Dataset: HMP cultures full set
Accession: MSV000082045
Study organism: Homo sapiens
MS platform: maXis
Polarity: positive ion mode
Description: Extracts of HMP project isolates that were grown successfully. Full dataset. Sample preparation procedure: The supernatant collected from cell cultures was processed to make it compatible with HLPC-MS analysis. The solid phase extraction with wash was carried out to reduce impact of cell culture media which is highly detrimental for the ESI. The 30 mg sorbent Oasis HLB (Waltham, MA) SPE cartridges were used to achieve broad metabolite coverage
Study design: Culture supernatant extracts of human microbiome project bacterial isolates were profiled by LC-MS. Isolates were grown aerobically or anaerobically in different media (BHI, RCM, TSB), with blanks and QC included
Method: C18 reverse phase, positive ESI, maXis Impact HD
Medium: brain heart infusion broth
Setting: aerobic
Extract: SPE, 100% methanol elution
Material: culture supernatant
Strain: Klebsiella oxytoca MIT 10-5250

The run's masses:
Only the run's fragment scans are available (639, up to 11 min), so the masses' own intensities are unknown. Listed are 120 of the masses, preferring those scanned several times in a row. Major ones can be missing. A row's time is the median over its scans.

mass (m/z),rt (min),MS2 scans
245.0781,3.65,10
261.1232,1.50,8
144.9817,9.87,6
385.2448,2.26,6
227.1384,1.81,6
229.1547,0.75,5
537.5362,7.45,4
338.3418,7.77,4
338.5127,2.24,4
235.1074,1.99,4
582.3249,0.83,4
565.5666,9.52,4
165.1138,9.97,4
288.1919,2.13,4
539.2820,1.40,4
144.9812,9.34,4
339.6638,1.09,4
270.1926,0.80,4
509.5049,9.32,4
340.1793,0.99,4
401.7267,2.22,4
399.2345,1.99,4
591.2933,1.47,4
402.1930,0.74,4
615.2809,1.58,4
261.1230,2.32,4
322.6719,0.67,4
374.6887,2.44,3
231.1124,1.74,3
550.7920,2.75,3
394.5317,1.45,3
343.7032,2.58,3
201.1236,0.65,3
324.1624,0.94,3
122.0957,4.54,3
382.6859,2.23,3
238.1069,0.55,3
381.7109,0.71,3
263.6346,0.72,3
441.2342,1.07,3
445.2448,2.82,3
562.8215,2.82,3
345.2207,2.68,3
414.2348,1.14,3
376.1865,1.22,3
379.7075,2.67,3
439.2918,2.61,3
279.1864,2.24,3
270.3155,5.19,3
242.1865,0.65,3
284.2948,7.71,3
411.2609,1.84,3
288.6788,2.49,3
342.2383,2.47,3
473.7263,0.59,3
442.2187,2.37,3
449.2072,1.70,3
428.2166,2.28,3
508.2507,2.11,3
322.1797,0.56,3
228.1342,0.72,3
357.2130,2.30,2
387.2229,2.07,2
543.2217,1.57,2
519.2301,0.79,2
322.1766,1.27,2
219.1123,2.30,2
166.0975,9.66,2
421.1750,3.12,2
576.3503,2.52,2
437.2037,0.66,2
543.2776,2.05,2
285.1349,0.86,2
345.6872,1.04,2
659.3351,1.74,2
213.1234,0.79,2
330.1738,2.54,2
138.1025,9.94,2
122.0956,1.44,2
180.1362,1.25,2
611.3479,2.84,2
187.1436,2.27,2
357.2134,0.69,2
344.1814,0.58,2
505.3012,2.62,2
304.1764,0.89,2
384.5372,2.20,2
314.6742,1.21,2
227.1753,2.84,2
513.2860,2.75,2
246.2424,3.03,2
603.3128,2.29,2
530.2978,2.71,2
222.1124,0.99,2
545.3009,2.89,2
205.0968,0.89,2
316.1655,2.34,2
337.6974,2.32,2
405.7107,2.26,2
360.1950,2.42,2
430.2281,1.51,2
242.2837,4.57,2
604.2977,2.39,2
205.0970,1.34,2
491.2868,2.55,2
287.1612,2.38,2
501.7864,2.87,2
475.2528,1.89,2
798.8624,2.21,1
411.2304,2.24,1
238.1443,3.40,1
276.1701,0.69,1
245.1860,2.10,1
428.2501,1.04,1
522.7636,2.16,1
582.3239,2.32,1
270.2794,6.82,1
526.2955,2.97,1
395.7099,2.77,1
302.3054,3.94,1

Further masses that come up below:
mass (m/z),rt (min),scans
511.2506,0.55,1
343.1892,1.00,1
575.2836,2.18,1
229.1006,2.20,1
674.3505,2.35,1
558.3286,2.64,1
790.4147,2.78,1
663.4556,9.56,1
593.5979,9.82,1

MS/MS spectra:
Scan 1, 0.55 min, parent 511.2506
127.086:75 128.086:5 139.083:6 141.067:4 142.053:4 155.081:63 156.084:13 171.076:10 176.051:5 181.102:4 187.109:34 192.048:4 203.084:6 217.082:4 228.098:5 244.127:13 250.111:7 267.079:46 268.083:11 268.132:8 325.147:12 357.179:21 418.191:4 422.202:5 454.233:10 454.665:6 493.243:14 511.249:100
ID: [M+H]+ of C22H34N6O8; a weak lead is CC(NC(=O)C1CCCN1C(=O)CNC(=O)C1CC(O)CN1C(=O)C1CCCN1C(=O)CN)C(=O)O or something close to it. Confidence 0.51. Class: Polypeptides.
Annotated peaks:
127.086 C6H11N2O+
155.081 C7H11N2O2+
171.076 C7H11N2O3+
181.102 C14H13+
187.109 C11H13N3+•
203.084 C16H11+
228.098 C9H14N3O4+
268.132 C17H18NO2+
357.179 C20H25N2O4+ loss of C2H10N4O4
418.191 C16H28N5O8+ loss of C6H7N
422.202 C19H28N5O6+ loss of C3H7NO2
493.243 C22H33N6O7+ loss of H2O
511.249 precursor

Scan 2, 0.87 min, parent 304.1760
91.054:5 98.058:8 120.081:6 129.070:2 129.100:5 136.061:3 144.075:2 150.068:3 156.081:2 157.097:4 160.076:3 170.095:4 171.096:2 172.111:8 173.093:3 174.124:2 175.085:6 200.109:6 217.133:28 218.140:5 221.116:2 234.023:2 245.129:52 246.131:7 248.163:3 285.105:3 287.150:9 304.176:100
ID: [M+H]+ of C15H21N5O2; probably N=C(N)NCCCC1NC(=O)C(Cc2ccccc2)NC1=O or a near isomer. Confidence 0.71. Class: Carboxylic acids and derivatives.
Annotated peaks:
91.054 C7H7+
120.081 C8H10N+ loss of C7H12N4O2
136.061 C5H6N5+ loss of C10H16O2
156.081 C11H10N+ loss of C4H12N4O2
157.097 C7H13N2O2+ loss of C8H9N3
160.076 C10H10NO+ loss of C5H12N4O
170.095 C12H12N+ loss of C3H10N4O2
172.111 C12H14N+ loss of C3H8N4O2
174.124 C7H16N3O2+ loss of C8H6N2
175.085 C10H11N2O+ loss of C5H11N3O
217.133 C13H17N2O+ loss of C2H5N3O
218.140 C11H16N5+ loss of C4H6O2
245.129 C14H17N2O2+ loss of CH5N3
287.150 C15H19N4O2+ loss of NH3
304.176 precursor

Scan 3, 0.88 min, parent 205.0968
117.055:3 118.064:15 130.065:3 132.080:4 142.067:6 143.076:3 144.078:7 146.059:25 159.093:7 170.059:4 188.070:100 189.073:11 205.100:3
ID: Tryptophan, C11H12N2O2, [M+H]+, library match (level 2). SMILES NC(Cc1c[nH]c2ccccc12)C(=O)O The isomer O=C(O)CNCc1c[nH]c2ccccc12 fits about as well. Belongs to Indoles and derivatives.
Annotated peaks:
118.064 C8H8N+ loss of C3H5NO2
130.065 C9H8N+ loss of C2H5NO2
132.080 C9H10N+ loss of C2H3NO2
146.059 C9H8NO+ loss of C2H5NO
170.059 C11H8NO+ loss of H2O + NH3
188.070 C11H10NO2+ loss of NH3

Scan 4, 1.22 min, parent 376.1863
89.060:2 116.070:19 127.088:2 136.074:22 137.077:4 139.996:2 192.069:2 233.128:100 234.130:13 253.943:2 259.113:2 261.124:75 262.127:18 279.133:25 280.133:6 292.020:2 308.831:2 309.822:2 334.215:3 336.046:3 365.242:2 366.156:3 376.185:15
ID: [M+H]+ of C19H25N3O5; probably Pro-Tyr-Pro, O=C(NC(Cc1ccc(O)cc1)C(=O)N1CCCC1C(=O)O)C1CCCN1 or a near isomer. Confidence 0.73.
Annotated peaks:
116.070 C5H10NO2+
233.128 C13H17N2O2+ loss of C6H9NO3
261.124 C14H17N2O3+ loss of C5H9NO2
279.133 C14H19N2O4+ loss of C5H7NO
280.133 C18H18NO2+
376.185 precursor

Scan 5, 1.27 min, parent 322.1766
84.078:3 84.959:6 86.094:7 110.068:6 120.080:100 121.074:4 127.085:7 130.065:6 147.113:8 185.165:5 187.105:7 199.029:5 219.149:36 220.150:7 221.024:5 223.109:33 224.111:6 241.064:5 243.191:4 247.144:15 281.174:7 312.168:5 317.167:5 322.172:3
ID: [M+H]+ of C16H23N3O4; probably Val-Phe-Gly, CC(C)C(N)C(=O)NC(Cc1ccccc1)C(=O)NCC(=O)O or a near isomer. Confidence 0.75. Class: Polypeptides.
Annotated peaks:
120.080 C8H10N+
130.065 C9H8N+ loss of C7H16N2O4
147.113 C6H15N2O2+ loss of C10H9NO2
185.165 C10H21N2O+ loss of C6H3NO3
219.149 C13H19N2O+ loss of C3H5NO3
223.109 C14H13N3+•
247.144 C14H19N2O2+ loss of C2H5NO2
322.172 precursor

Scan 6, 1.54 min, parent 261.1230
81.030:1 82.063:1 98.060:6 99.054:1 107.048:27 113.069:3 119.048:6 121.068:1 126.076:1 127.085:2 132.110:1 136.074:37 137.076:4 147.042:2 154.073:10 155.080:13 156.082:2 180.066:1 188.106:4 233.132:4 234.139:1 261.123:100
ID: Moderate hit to cyclo(tyrosyl-prolyl), C(c1ccc(O)cc1)C1N=C(O)C2CCCN2C1=O; C14H16N2O3 as [M+H]+. The formula is firmer than the structure. Compound class: Carboxylic acids and derivatives.
Annotated peaks:
98.060 C5H8NO+ loss of C9H9NO2
107.048 C7H7O+ loss of C7H10N2O2
119.048 C8H7O+ loss of C6H10N2O2
127.085 C6H11N2O+ loss of C8H6O2
136.074 C8H10NO+ loss of C6H7NO2
147.042 C9H7O2+ loss of C5H10N2O
154.073 C7H10N2O2+•
155.080 C7H11N2O2+ loss of C7H6O
188.106 C12H14NO+ loss of C2H3NO2
261.123 precursor

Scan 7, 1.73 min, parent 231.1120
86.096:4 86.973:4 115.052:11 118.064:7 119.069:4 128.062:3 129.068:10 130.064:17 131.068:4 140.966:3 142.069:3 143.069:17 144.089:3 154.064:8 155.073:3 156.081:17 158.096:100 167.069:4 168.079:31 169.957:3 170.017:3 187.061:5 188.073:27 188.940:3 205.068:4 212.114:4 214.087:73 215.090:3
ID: C13H14N2O2, [M+H]+: Tetrahydroharman-3-carboxylic acid or an isomer (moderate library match). CC1NC(C(=O)O)Cc2c1[nH]c1ccccc21. (Alkaloids and derivatives > Harmala alkaloids).
Annotated peaks:
130.064 C9H8N+ loss of C4H7NO2
154.064 C11H8N+ loss of C2H7NO2
158.096 C11H12N+ loss of C2H3NO2
168.079 C12H10N+ loss of CH5NO2
214.087 C13H12NO2+ loss of NH3

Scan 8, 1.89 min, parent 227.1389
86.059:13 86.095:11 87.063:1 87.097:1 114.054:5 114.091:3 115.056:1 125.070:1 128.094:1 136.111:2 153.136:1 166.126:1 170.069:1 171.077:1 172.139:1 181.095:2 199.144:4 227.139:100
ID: Tentative: cyclo(L-Leu-L-4-Hyp) (C11H18N2O3, [M+H]+), C1(=O)C(CC(C)C)NC(=O)C2CC(O)CN12, or a close isomer. (Organic acids and derivatives > Carboxylic acids and derivatives).
Annotated peaks:
86.059 C4H8NO+ loss of C7H11NO2
86.095 C5H12N+ loss of C6H7NO3
114.054 C5H8NO2+ loss of C6H11NO
114.091 C6H12NO+ loss of C5H7NO2
136.111 C9H14N+ loss of C2H5NO3
199.144 C10H19N2O2+ loss of CO
227.139 precursor

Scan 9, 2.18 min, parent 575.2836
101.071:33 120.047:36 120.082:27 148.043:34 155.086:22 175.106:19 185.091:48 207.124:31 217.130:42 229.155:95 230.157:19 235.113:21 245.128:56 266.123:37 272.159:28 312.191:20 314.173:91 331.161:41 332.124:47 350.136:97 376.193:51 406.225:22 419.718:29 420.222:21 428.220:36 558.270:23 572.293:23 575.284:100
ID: [M+H]+ of C27H38N6O8; a weak lead is NC(=O)CCC(NC(=O)C1CCCN1C(=O)C1CCCN1C(=O)C(N)Cc1ccccc1)C(=O)NC(CO)C(=O)O or something close to it. Confidence 0.70. Class: Polypeptides. This scan alone may not settle the call.
Annotated peaks:
101.071 C4H9N2O+
120.082 C8H10N+
175.106 C7H15N2O3+
185.091 C8H13N2O3+
217.130 C8H17N4O3+
229.155 C11H21N2O3+
235.113 C6H15N6O4+
245.128 C14H17N2O2+
272.159 C12H22N3O4+
312.191 C15H26N3O4+
314.173 C19H24NO3+
331.161 C13H23N4O6+
332.124 C16H18N3O5+
376.193 C17H30NO8+ loss of C10H9N5
406.225 C23H28N5O2+ loss of C4H11NO6
420.222 C20H30N5O5+ loss of C7H9NO3
575.284 precursor

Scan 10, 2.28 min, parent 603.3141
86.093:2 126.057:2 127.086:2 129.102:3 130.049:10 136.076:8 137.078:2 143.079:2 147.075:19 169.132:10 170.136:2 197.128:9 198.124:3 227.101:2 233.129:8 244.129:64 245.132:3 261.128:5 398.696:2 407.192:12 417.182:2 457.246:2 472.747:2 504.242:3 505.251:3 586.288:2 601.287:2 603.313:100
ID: [M+H]+ of C29H42N6O8; probably CC(C)C(N)C(=O)N1CCCC1C(=O)NC(Cc1ccc(O)cc1)C(=O)N1CCCC1C(=O)NC(CCC(N)=O)C(=O)O or a near isomer. Confidence 0.75. Class: Polypeptides.
Annotated peaks:
129.102 C6H13N2O+
130.049 C5H8NO3+
136.076 C8H10NO+
147.075 C5H11N2O3+
169.132 C9H17N2O+
197.128 C10H17N2O2+
198.124 C9H16N3O2+
233.129 C13H17N2O2+
244.129 C10H18N3O4+
407.192 C19H27N4O6+ loss of C10H16N2O2
504.242 C24H34N5O7+ loss of C5H9NO
603.313 precursor

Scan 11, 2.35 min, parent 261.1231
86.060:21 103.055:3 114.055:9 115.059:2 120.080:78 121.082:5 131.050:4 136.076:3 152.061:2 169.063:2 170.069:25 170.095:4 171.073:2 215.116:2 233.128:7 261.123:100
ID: Formula C14H16N2O3, ion [M+H]+. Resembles cyclo(Phe-4-Hyp) (O=C1NC(Cc2ccccc2)C(=O)N2CC(O)CC12) but not peak for peak; possibly an isomer. Class: Organic acids and derivatives / Carboxylic acids and derivatives.
Annotated peaks:
103.055 C8H7+ loss of C6H10N2O3
114.055 C5H8NO2+ loss of C9H9NO
120.080 C8H10N+ loss of C6H7NO3
131.050 C9H7O+ loss of C5H10N2O2
170.069 C7H10N2O3+•
215.116 C13H15N2O+ loss of CH2O2
233.128 C13H17N2O2+ loss of CO
261.123 precursor

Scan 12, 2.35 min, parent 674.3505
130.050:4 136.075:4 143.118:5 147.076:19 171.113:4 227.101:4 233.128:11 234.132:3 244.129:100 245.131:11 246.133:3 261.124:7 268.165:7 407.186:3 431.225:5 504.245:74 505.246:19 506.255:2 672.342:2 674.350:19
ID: [M+H]+ of C32H47N7O9; a weak lead is CC(N)C(=O)NC(C(=O)N1CCCC1C(=O)NC(Cc1ccc(O)cc1)C(=O)N1CCCC1C(=O)NC(CCC(N)=O)C(=O)O)C(C)C or something close to it. Confidence 0.51.
Annotated peaks:
130.050 C5H8NO3+
143.118 C7H15N2O+
147.076 C5H11N2O3+
233.128 C13H17N2O2+
261.124 C14H17N2O3+
268.165 C13H22N3O3+
674.350 precursor

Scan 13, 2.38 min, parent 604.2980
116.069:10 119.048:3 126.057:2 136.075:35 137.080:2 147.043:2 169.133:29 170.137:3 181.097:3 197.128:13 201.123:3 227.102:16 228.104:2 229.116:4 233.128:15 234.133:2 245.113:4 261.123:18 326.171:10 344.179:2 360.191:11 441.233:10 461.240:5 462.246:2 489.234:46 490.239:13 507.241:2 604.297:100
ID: [M+H]+ of C29H41N5O9; probably beta-casochemotide-1, CC(C)C(NC(=O)C1CCCN1C(=O)C(N)Cc1ccc(O)cc1)C(=O)NC(CCC(=O)O)C(=O)N1CCCC1C(=O)O or a near isomer. Confidence 0.78. Class: Polypeptides.
Annotated peaks:
116.069 C5H10NO2+
136.075 C8H10NO+
169.133 C9H17N2O+
181.097 C9H13N2O2+
197.128 C10H17N2O2+
201.123 C9H17N2O3+
227.102 C10H15N2O4+
233.128 C13H17N2O2+
245.113 C10H17N2O5+
261.123 C14H17N2O3+
360.191 C19H26N3O4+
441.233 C20H33N4O7+ loss of C9H9NO2
489.234 C24H33N4O7+ loss of C5H9NO2
507.241 C24H35N4O8+ loss of C5H7NO
604.297 precursor

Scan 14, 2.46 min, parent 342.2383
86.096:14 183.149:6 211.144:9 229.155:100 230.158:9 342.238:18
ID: Level 2: diprotin A | C17H31N3O4 | [M+H]+ | CCC(C)C(N)C(=O)N1CCCC1C(=O)NC(C(=O)O)C(C)CC Isomers are not excluded. Class: Carboxylic acids and derivatives.
Annotated peaks:
86.096 C5H12N+
183.149 C10H19N2O+ loss of C7H13NO3
211.144 C11H19N2O2+ loss of C6H13NO2
229.155 C11H21N2O3+ loss of C6H11NO
342.238 precursor

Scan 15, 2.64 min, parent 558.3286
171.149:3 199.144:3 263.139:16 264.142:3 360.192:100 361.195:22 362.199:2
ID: [M+H]+ of C29H43N5O6; probably CC(C)C(N)C(=O)NC(C(=O)N1CCCC1C(=O)N1CCCC1C(=O)NC(Cc1ccccc1)C(=O)O)C(C)C or a near isomer. Confidence 0.78. Class: Polypeptides.
Annotated peaks:
263.139 C14H19N2O3+
360.192 C19H26N3O4+ loss of C10H18N2O2

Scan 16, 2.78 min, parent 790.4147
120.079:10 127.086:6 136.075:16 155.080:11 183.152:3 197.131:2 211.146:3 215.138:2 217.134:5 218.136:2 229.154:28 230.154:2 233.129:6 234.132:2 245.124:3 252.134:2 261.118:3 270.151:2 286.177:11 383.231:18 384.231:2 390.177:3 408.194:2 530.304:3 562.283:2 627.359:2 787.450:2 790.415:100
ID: [M+H]+ of C41H55N7O9; probably CCC(C)C(NC(=O)C1CCCN1C(=O)CNC(=O)C1CCCN1C(=O)C(Cc1ccccc1)NC(=O)C1CCCN1C(=O)C(N)Cc1ccc(O)cc1)C(=O)O or a near isomer. Confidence 0.74.
Annotated peaks:
127.086 C6H11N2O+
136.075 C8H10NO+
155.080 C7H11N2O2+
197.131 C15H17+
211.146 C16H19+
215.138 C10H19N2O3+
217.134 C13H17N2O+
229.154 C11H21N2O3+
230.154 C15H20NO+
233.129 C13H17N2O2+
245.124 C9H17N4O4+
252.134 C12H18N3O3+
261.118 C9H17N4O5+
383.231 C23H31N2O3+
562.283 C27H40N5O8+
790.415 precursor

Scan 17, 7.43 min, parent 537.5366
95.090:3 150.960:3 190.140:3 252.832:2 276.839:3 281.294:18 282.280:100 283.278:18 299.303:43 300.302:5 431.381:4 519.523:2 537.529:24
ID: [M+H]+ of C34H68N2O2; a weak lead is N-[2-(hexadecanoylamino)ethyl]hexadecanamide, CCCCCCCCCCCCCCCC(=O)NCCNC(=O)CCCCCCCCCCCCCCC or something close to it. Confidence 0.66. Class: Fatty Acyls.
Annotated peaks:
281.294 C18H37N2+
282.280 C18H36NO+
299.303 C18H39N2O+
537.529 precursor

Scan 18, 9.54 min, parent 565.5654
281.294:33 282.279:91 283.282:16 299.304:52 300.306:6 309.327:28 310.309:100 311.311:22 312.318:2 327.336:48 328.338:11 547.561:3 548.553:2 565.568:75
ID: [M+H]+ of C36H72N2O2; probably N-[2-(hexadecanoylamino)ethyl]octadecanamide, CCCCCCCCCCCCCCCCCC(=O)NCCNC(=O)CCCCCCCCCCCCCCC or a near isomer. Confidence 0.73. Class: Fatty Acyls.
Annotated peaks:
281.294 C18H37N2+
282.279 C18H36NO+
299.304 C18H39N2O+
309.327 C20H41N2+
310.309 C20H40NO+
327.336 C20H43N2O+
565.568 precursor

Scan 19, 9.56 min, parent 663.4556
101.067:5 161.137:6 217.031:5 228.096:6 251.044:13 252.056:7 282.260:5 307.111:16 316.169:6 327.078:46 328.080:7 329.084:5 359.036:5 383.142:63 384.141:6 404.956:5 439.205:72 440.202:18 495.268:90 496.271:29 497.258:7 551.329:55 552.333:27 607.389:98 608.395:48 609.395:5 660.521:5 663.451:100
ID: C42H63O4P, [M+H]+: Tris(2,4-di-tert-butylphenyl)phosphate or an isomer (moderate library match). CC(C)(C)c1ccc(OP(=O)(Oc2ccc(C(C)(C)C)cc2C(C)(C)C)Oc2ccc(C(C)(C)C)cc2C(C)(C)C)c(C(C)(C)C)c1. Compound class: Organic acids and derivatives > Organic phosphoric acids and derivatives.
Annotated peaks:
383.142 C22H24O4P+
439.205 C26H32O4P+
495.268 C30H40O4P+ loss of C12H24
551.329 C34H48O4P+ loss of C8H16
607.389 C38H56O4P+ loss of C4H8
663.451 precursor

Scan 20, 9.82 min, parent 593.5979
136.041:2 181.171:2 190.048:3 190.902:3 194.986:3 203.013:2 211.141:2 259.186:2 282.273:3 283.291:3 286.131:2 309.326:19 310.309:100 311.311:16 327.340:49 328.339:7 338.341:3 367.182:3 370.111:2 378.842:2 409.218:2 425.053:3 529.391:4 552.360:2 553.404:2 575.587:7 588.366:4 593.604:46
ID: [M+H]+ of C38H76N2O2; a weak lead is CCCCCCCCCCCCCCCCCC(=O)NCCNC(=O)CCCCCCCCCCCCCCCCC or something close to it. Confidence 0.61. Class: Fatty Acyls. This scan alone may not settle the call.
Annotated peaks:
309.326 C20H41N2+
310.309 C20H40NO+
575.587 C38H75N2O+ loss of H2O

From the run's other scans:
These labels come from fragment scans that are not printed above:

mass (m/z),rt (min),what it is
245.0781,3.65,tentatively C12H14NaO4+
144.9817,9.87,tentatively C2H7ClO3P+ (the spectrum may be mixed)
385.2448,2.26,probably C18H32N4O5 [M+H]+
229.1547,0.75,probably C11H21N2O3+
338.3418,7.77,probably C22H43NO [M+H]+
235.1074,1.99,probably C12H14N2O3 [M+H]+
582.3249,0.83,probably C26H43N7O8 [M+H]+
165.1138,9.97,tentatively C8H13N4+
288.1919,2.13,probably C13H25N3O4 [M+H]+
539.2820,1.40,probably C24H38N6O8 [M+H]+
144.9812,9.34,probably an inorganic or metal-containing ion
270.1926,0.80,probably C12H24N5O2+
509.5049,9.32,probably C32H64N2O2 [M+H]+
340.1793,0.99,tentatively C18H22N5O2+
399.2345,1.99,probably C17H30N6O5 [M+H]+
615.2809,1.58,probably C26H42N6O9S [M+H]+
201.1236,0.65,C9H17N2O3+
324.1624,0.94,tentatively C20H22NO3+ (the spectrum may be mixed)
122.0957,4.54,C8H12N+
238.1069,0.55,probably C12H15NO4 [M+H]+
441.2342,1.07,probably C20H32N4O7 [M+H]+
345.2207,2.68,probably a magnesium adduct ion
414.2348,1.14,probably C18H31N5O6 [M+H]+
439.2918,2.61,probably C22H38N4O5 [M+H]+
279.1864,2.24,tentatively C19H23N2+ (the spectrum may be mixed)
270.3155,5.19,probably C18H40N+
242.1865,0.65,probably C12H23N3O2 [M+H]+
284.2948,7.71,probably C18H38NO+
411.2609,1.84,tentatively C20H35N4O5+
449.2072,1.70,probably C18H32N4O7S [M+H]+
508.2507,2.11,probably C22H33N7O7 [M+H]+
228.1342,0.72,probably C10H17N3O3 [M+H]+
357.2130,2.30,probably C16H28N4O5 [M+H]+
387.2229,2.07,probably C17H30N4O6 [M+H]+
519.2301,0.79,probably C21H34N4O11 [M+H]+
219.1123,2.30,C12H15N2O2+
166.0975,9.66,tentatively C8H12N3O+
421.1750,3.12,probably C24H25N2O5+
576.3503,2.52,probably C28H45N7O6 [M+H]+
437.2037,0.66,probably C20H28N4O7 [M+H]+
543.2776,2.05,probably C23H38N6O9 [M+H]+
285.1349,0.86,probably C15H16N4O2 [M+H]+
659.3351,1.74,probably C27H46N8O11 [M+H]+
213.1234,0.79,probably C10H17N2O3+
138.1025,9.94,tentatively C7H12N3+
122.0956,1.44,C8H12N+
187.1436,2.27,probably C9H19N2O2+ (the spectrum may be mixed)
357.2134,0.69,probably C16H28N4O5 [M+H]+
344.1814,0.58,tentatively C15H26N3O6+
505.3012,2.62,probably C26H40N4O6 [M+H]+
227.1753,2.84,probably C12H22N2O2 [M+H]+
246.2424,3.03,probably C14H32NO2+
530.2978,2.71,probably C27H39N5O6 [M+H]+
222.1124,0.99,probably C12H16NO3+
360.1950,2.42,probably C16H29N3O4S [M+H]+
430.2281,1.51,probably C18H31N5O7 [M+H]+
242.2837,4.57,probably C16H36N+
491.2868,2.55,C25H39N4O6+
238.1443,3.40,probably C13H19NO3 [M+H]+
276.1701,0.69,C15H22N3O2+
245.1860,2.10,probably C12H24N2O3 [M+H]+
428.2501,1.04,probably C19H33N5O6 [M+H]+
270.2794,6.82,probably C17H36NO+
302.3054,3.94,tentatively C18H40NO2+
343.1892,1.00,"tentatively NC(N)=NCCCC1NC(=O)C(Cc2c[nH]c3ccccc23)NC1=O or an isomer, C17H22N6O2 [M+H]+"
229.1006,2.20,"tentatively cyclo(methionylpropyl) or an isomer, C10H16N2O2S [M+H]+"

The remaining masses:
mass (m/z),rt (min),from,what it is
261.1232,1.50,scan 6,"tentatively cyclo(tyrosyl-prolyl) or an isomer, C14H16N2O3 [M+H]+"
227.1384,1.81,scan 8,"tentatively cyclo(L-Leu-L-4-Hyp) or an isomer, C11H18N2O3 [M+H]+"
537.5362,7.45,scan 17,"tentatively N-[2-(hexadecanoylamino)ethyl]hexadecanamide or an isomer, C34H68N2O2 [M+H]+, usually a lab contaminant"
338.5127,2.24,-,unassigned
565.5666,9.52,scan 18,"likely N-[2-(hexadecanoylamino)ethyl]octadecanamide or an isomer, C36H72N2O2 [M+H]+, usually a lab contaminant"
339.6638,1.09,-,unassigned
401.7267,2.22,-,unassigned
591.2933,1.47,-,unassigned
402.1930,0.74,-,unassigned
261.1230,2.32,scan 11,"tentatively cyclo(Phe-4-Hyp) or an isomer, C14H16N2O3 [M+H]+"
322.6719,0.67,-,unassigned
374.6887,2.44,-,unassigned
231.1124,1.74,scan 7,"tentatively Tetrahydroharman-3-carboxylic acid or an isomer, C13H14N2O2 [M+H]+"
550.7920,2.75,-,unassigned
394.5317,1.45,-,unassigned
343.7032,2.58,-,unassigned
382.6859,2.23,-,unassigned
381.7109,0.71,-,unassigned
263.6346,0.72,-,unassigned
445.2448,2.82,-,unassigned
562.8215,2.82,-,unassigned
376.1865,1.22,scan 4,"likely Pro-Tyr-Pro or an isomer, C19H25N3O5 [M+H]+"
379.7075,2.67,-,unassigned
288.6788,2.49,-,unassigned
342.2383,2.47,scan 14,"putatively diprotin A or an isomer, C17H31N3O4 [M+H]+"
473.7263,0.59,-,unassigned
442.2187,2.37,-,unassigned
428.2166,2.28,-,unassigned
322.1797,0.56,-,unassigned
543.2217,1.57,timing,probably [2M+Na]+ of the molecule that gives 261.1232 (tentatively cyclo(tyrosyl-prolyl) or an isomer)
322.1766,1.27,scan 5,"likely Val-Phe-Gly or an isomer, C16H23N3O4 [M+H]+"
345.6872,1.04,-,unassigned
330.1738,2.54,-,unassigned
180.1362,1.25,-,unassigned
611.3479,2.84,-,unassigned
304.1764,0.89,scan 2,"likely N=C(N)NCCCC1NC(=O)C(Cc2ccccc2)NC1=O or an isomer, C15H21N5O2 [M+H]+"
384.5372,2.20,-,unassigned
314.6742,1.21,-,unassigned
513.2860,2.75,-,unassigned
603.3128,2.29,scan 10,"likely CC(C)C(N)C(=O)N1CCCC1C(=O)NC(Cc1ccc(O)cc1)C(=O)N1CCCC1C(=O)NC(CCC(N)=O)C(=O)O or an isomer, C29H42N6O8 [M+H]+"
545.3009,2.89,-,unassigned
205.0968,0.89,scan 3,"putatively Tryptophan or an isomer, C11H12N2O2 [M+H]+"
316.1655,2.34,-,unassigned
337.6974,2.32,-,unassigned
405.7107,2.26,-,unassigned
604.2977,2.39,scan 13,"likely beta-casochemotide-1 or an isomer, C29H41N5O9 [M+H]+"
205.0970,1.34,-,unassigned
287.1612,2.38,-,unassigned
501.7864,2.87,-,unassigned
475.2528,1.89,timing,probably [2M+Na]+ of the molecule that gives 227.1384 (tentatively cyclo(L-Leu-L-4-Hyp) or an isomer)
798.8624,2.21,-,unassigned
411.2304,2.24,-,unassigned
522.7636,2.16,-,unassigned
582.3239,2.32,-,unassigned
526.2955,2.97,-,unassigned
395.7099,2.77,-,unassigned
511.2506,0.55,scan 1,"tentatively CC(NC(=O)C1CCCN1C(=O)CNC(=O)C1CC(O)CN1C(=O)C1CCCN1C(=O)CN)C(=O)O or an isomer, C22H34N6O8 [M+H]+"
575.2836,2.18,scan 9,"tentatively NC(=O)CCC(NC(=O)C1CCCN1C(=O)C1CCCN1C(=O)C(N)Cc1ccccc1)C(=O)NC(CO)C(=O)O or an isomer, C27H38N6O8 [M+H]+"
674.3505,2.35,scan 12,"tentatively CC(N)C(=O)NC(C(=O)N1CCCC1C(=O)NC(Cc1ccc(O)cc1)C(=O)N1CCCC1C(=O)NC(CCC(N)=O)C(=O)O)C(C)C or an isomer, C32H47N7O9 [M+H]+"
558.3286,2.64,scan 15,"likely CC(C)C(N)C(=O)NC(C(=O)N1CCCC1C(=O)N1CCCC1C(=O)NC(Cc1ccccc1)C(=O)O)C(C)C or an isomer, C29H43N5O6 [M+H]+"
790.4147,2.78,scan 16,"likely CCC(C)C(NC(=O)C1CCCN1C(=O)CNC(=O)C1CCCN1C(=O)C(Cc1ccccc1)NC(=O)C1CCCN1C(=O)C(N)Cc1ccc(O)cc1)C(=O)O or an isomer, C41H55N7O9 [M+H]+"
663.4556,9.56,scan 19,"tentatively Tris(2,4-di-tert-butylphenyl)phosphate or an isomer, C42H63O4P [M+H]+, usually a lab contaminant"
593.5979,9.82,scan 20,"tentatively CCCCCCCCCCCCCCCCCC(=O)NCCNC(=O)CCCCCCCCCCCCCCCCC or an isomer, C38H76N2O2 [M+H]+, usually a lab contaminant"

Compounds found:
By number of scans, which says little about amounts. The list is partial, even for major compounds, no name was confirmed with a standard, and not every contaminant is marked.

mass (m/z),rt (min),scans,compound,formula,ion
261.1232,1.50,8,tentatively cyclo(tyrosyl-prolyl) or an isomer,C14H16N2O3,[M+H]+
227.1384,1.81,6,tentatively cyclo(L-Leu-L-4-Hyp) or an isomer,C11H18N2O3,[M+H]+
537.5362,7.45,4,"tentatively N-[2-(hexadecanoylamino)ethyl]hexadecanamide or an isomer, usually a lab contaminant",C34H68N2O2,[M+H]+
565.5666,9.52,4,"likely N-[2-(hexadecanoylamino)ethyl]octadecanamide or an isomer, usually a lab contaminant",C36H72N2O2,[M+H]+
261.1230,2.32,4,tentatively cyclo(Phe-4-Hyp) or an isomer,C14H16N2O3,[M+H]+
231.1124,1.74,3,tentatively Tetrahydroharman-3-carboxylic acid or an isomer,C13H14N2O2,[M+H]+
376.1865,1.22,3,likely Pro-Tyr-Pro or an isomer,C19H25N3O5,[M+H]+
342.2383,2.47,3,putatively diprotin A or an isomer,C17H31N3O4,[M+H]+
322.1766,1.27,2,likely Val-Phe-Gly or an isomer,C16H23N3O4,[M+H]+
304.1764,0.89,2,likely N=C(N)NCCCC1NC(=O)C(Cc2ccccc2)NC1=O or an isomer,C15H21N5O2,[M+H]+
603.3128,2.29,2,likely CC(C)C(N)C(=O)N1CCCC1C(=O)NC(Cc1ccc(O)cc1)C(=O)N1CCCC1C(=O)NC(CCC(N)=O)C(=O)O or an isomer,C29H42N6O8,[M+H]+
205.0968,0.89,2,putatively Tryptophan or an isomer,C11H12N2O2,[M+H]+
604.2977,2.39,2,likely beta-casochemotide-1 or an isomer,C29H41N5O9,[M+H]+
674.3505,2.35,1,tentatively CC(N)C(=O)NC(C(=O)N1CCCC1C(=O)NC(Cc1ccc(O)cc1)C(=O)N1CCCC1C(=O)NC(CCC(N)=O)C(=O)O)C(C)C or an isomer,C32H47N7O9,[M+H]+
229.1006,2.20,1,tentatively cyclo(methionylpropyl) or an isomer,C10H16N2O2S,[M+H]+
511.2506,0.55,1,tentatively CC(NC(=O)C1CCCN1C(=O)CNC(=O)C1CC(O)CN1C(=O)C1CCCN1C(=O)CN)C(=O)O or an isomer,C22H34N6O8,[M+H]+
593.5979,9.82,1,"tentatively CCCCCCCCCCCCCCCCCC(=O)NCCNC(=O)CCCCCCCCCCCCCCCCC or an isomer, usually a lab contaminant",C38H76N2O2,[M+H]+
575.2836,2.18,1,tentatively NC(=O)CCC(NC(=O)C1CCCN1C(=O)C1CCCN1C(=O)C(N)Cc1ccccc1)C(=O)NC(CO)C(=O)O or an isomer,C27H38N6O8,[M+H]+
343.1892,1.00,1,tentatively NC(N)=NCCCC1NC(=O)C(Cc2c[nH]c3ccccc23)NC1=O or an isomer,C17H22N6O2,[M+H]+
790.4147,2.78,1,likely CCC(C)C(NC(=O)C1CCCN1C(=O)CNC(=O)C1CCCN1C(=O)C(Cc1ccccc1)NC(=O)C1CCCN1C(=O)C(N)Cc1ccc(O)cc1)C(=O)O or an isomer,C41H55N7O9,[M+H]+
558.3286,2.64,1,likely CC(C)C(N)C(=O)NC(C(=O)N1CCCC1C(=O)N1CCCC1C(=O)NC(Cc1ccccc1)C(=O)O)C(C)C or an isomer,C29H43N5O6,[M+H]+
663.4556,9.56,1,"tentatively Tris(2,4-di-tert-butylphenyl)phosphate or an isomer, usually a lab contaminant",C42H63O4P,[M+H]+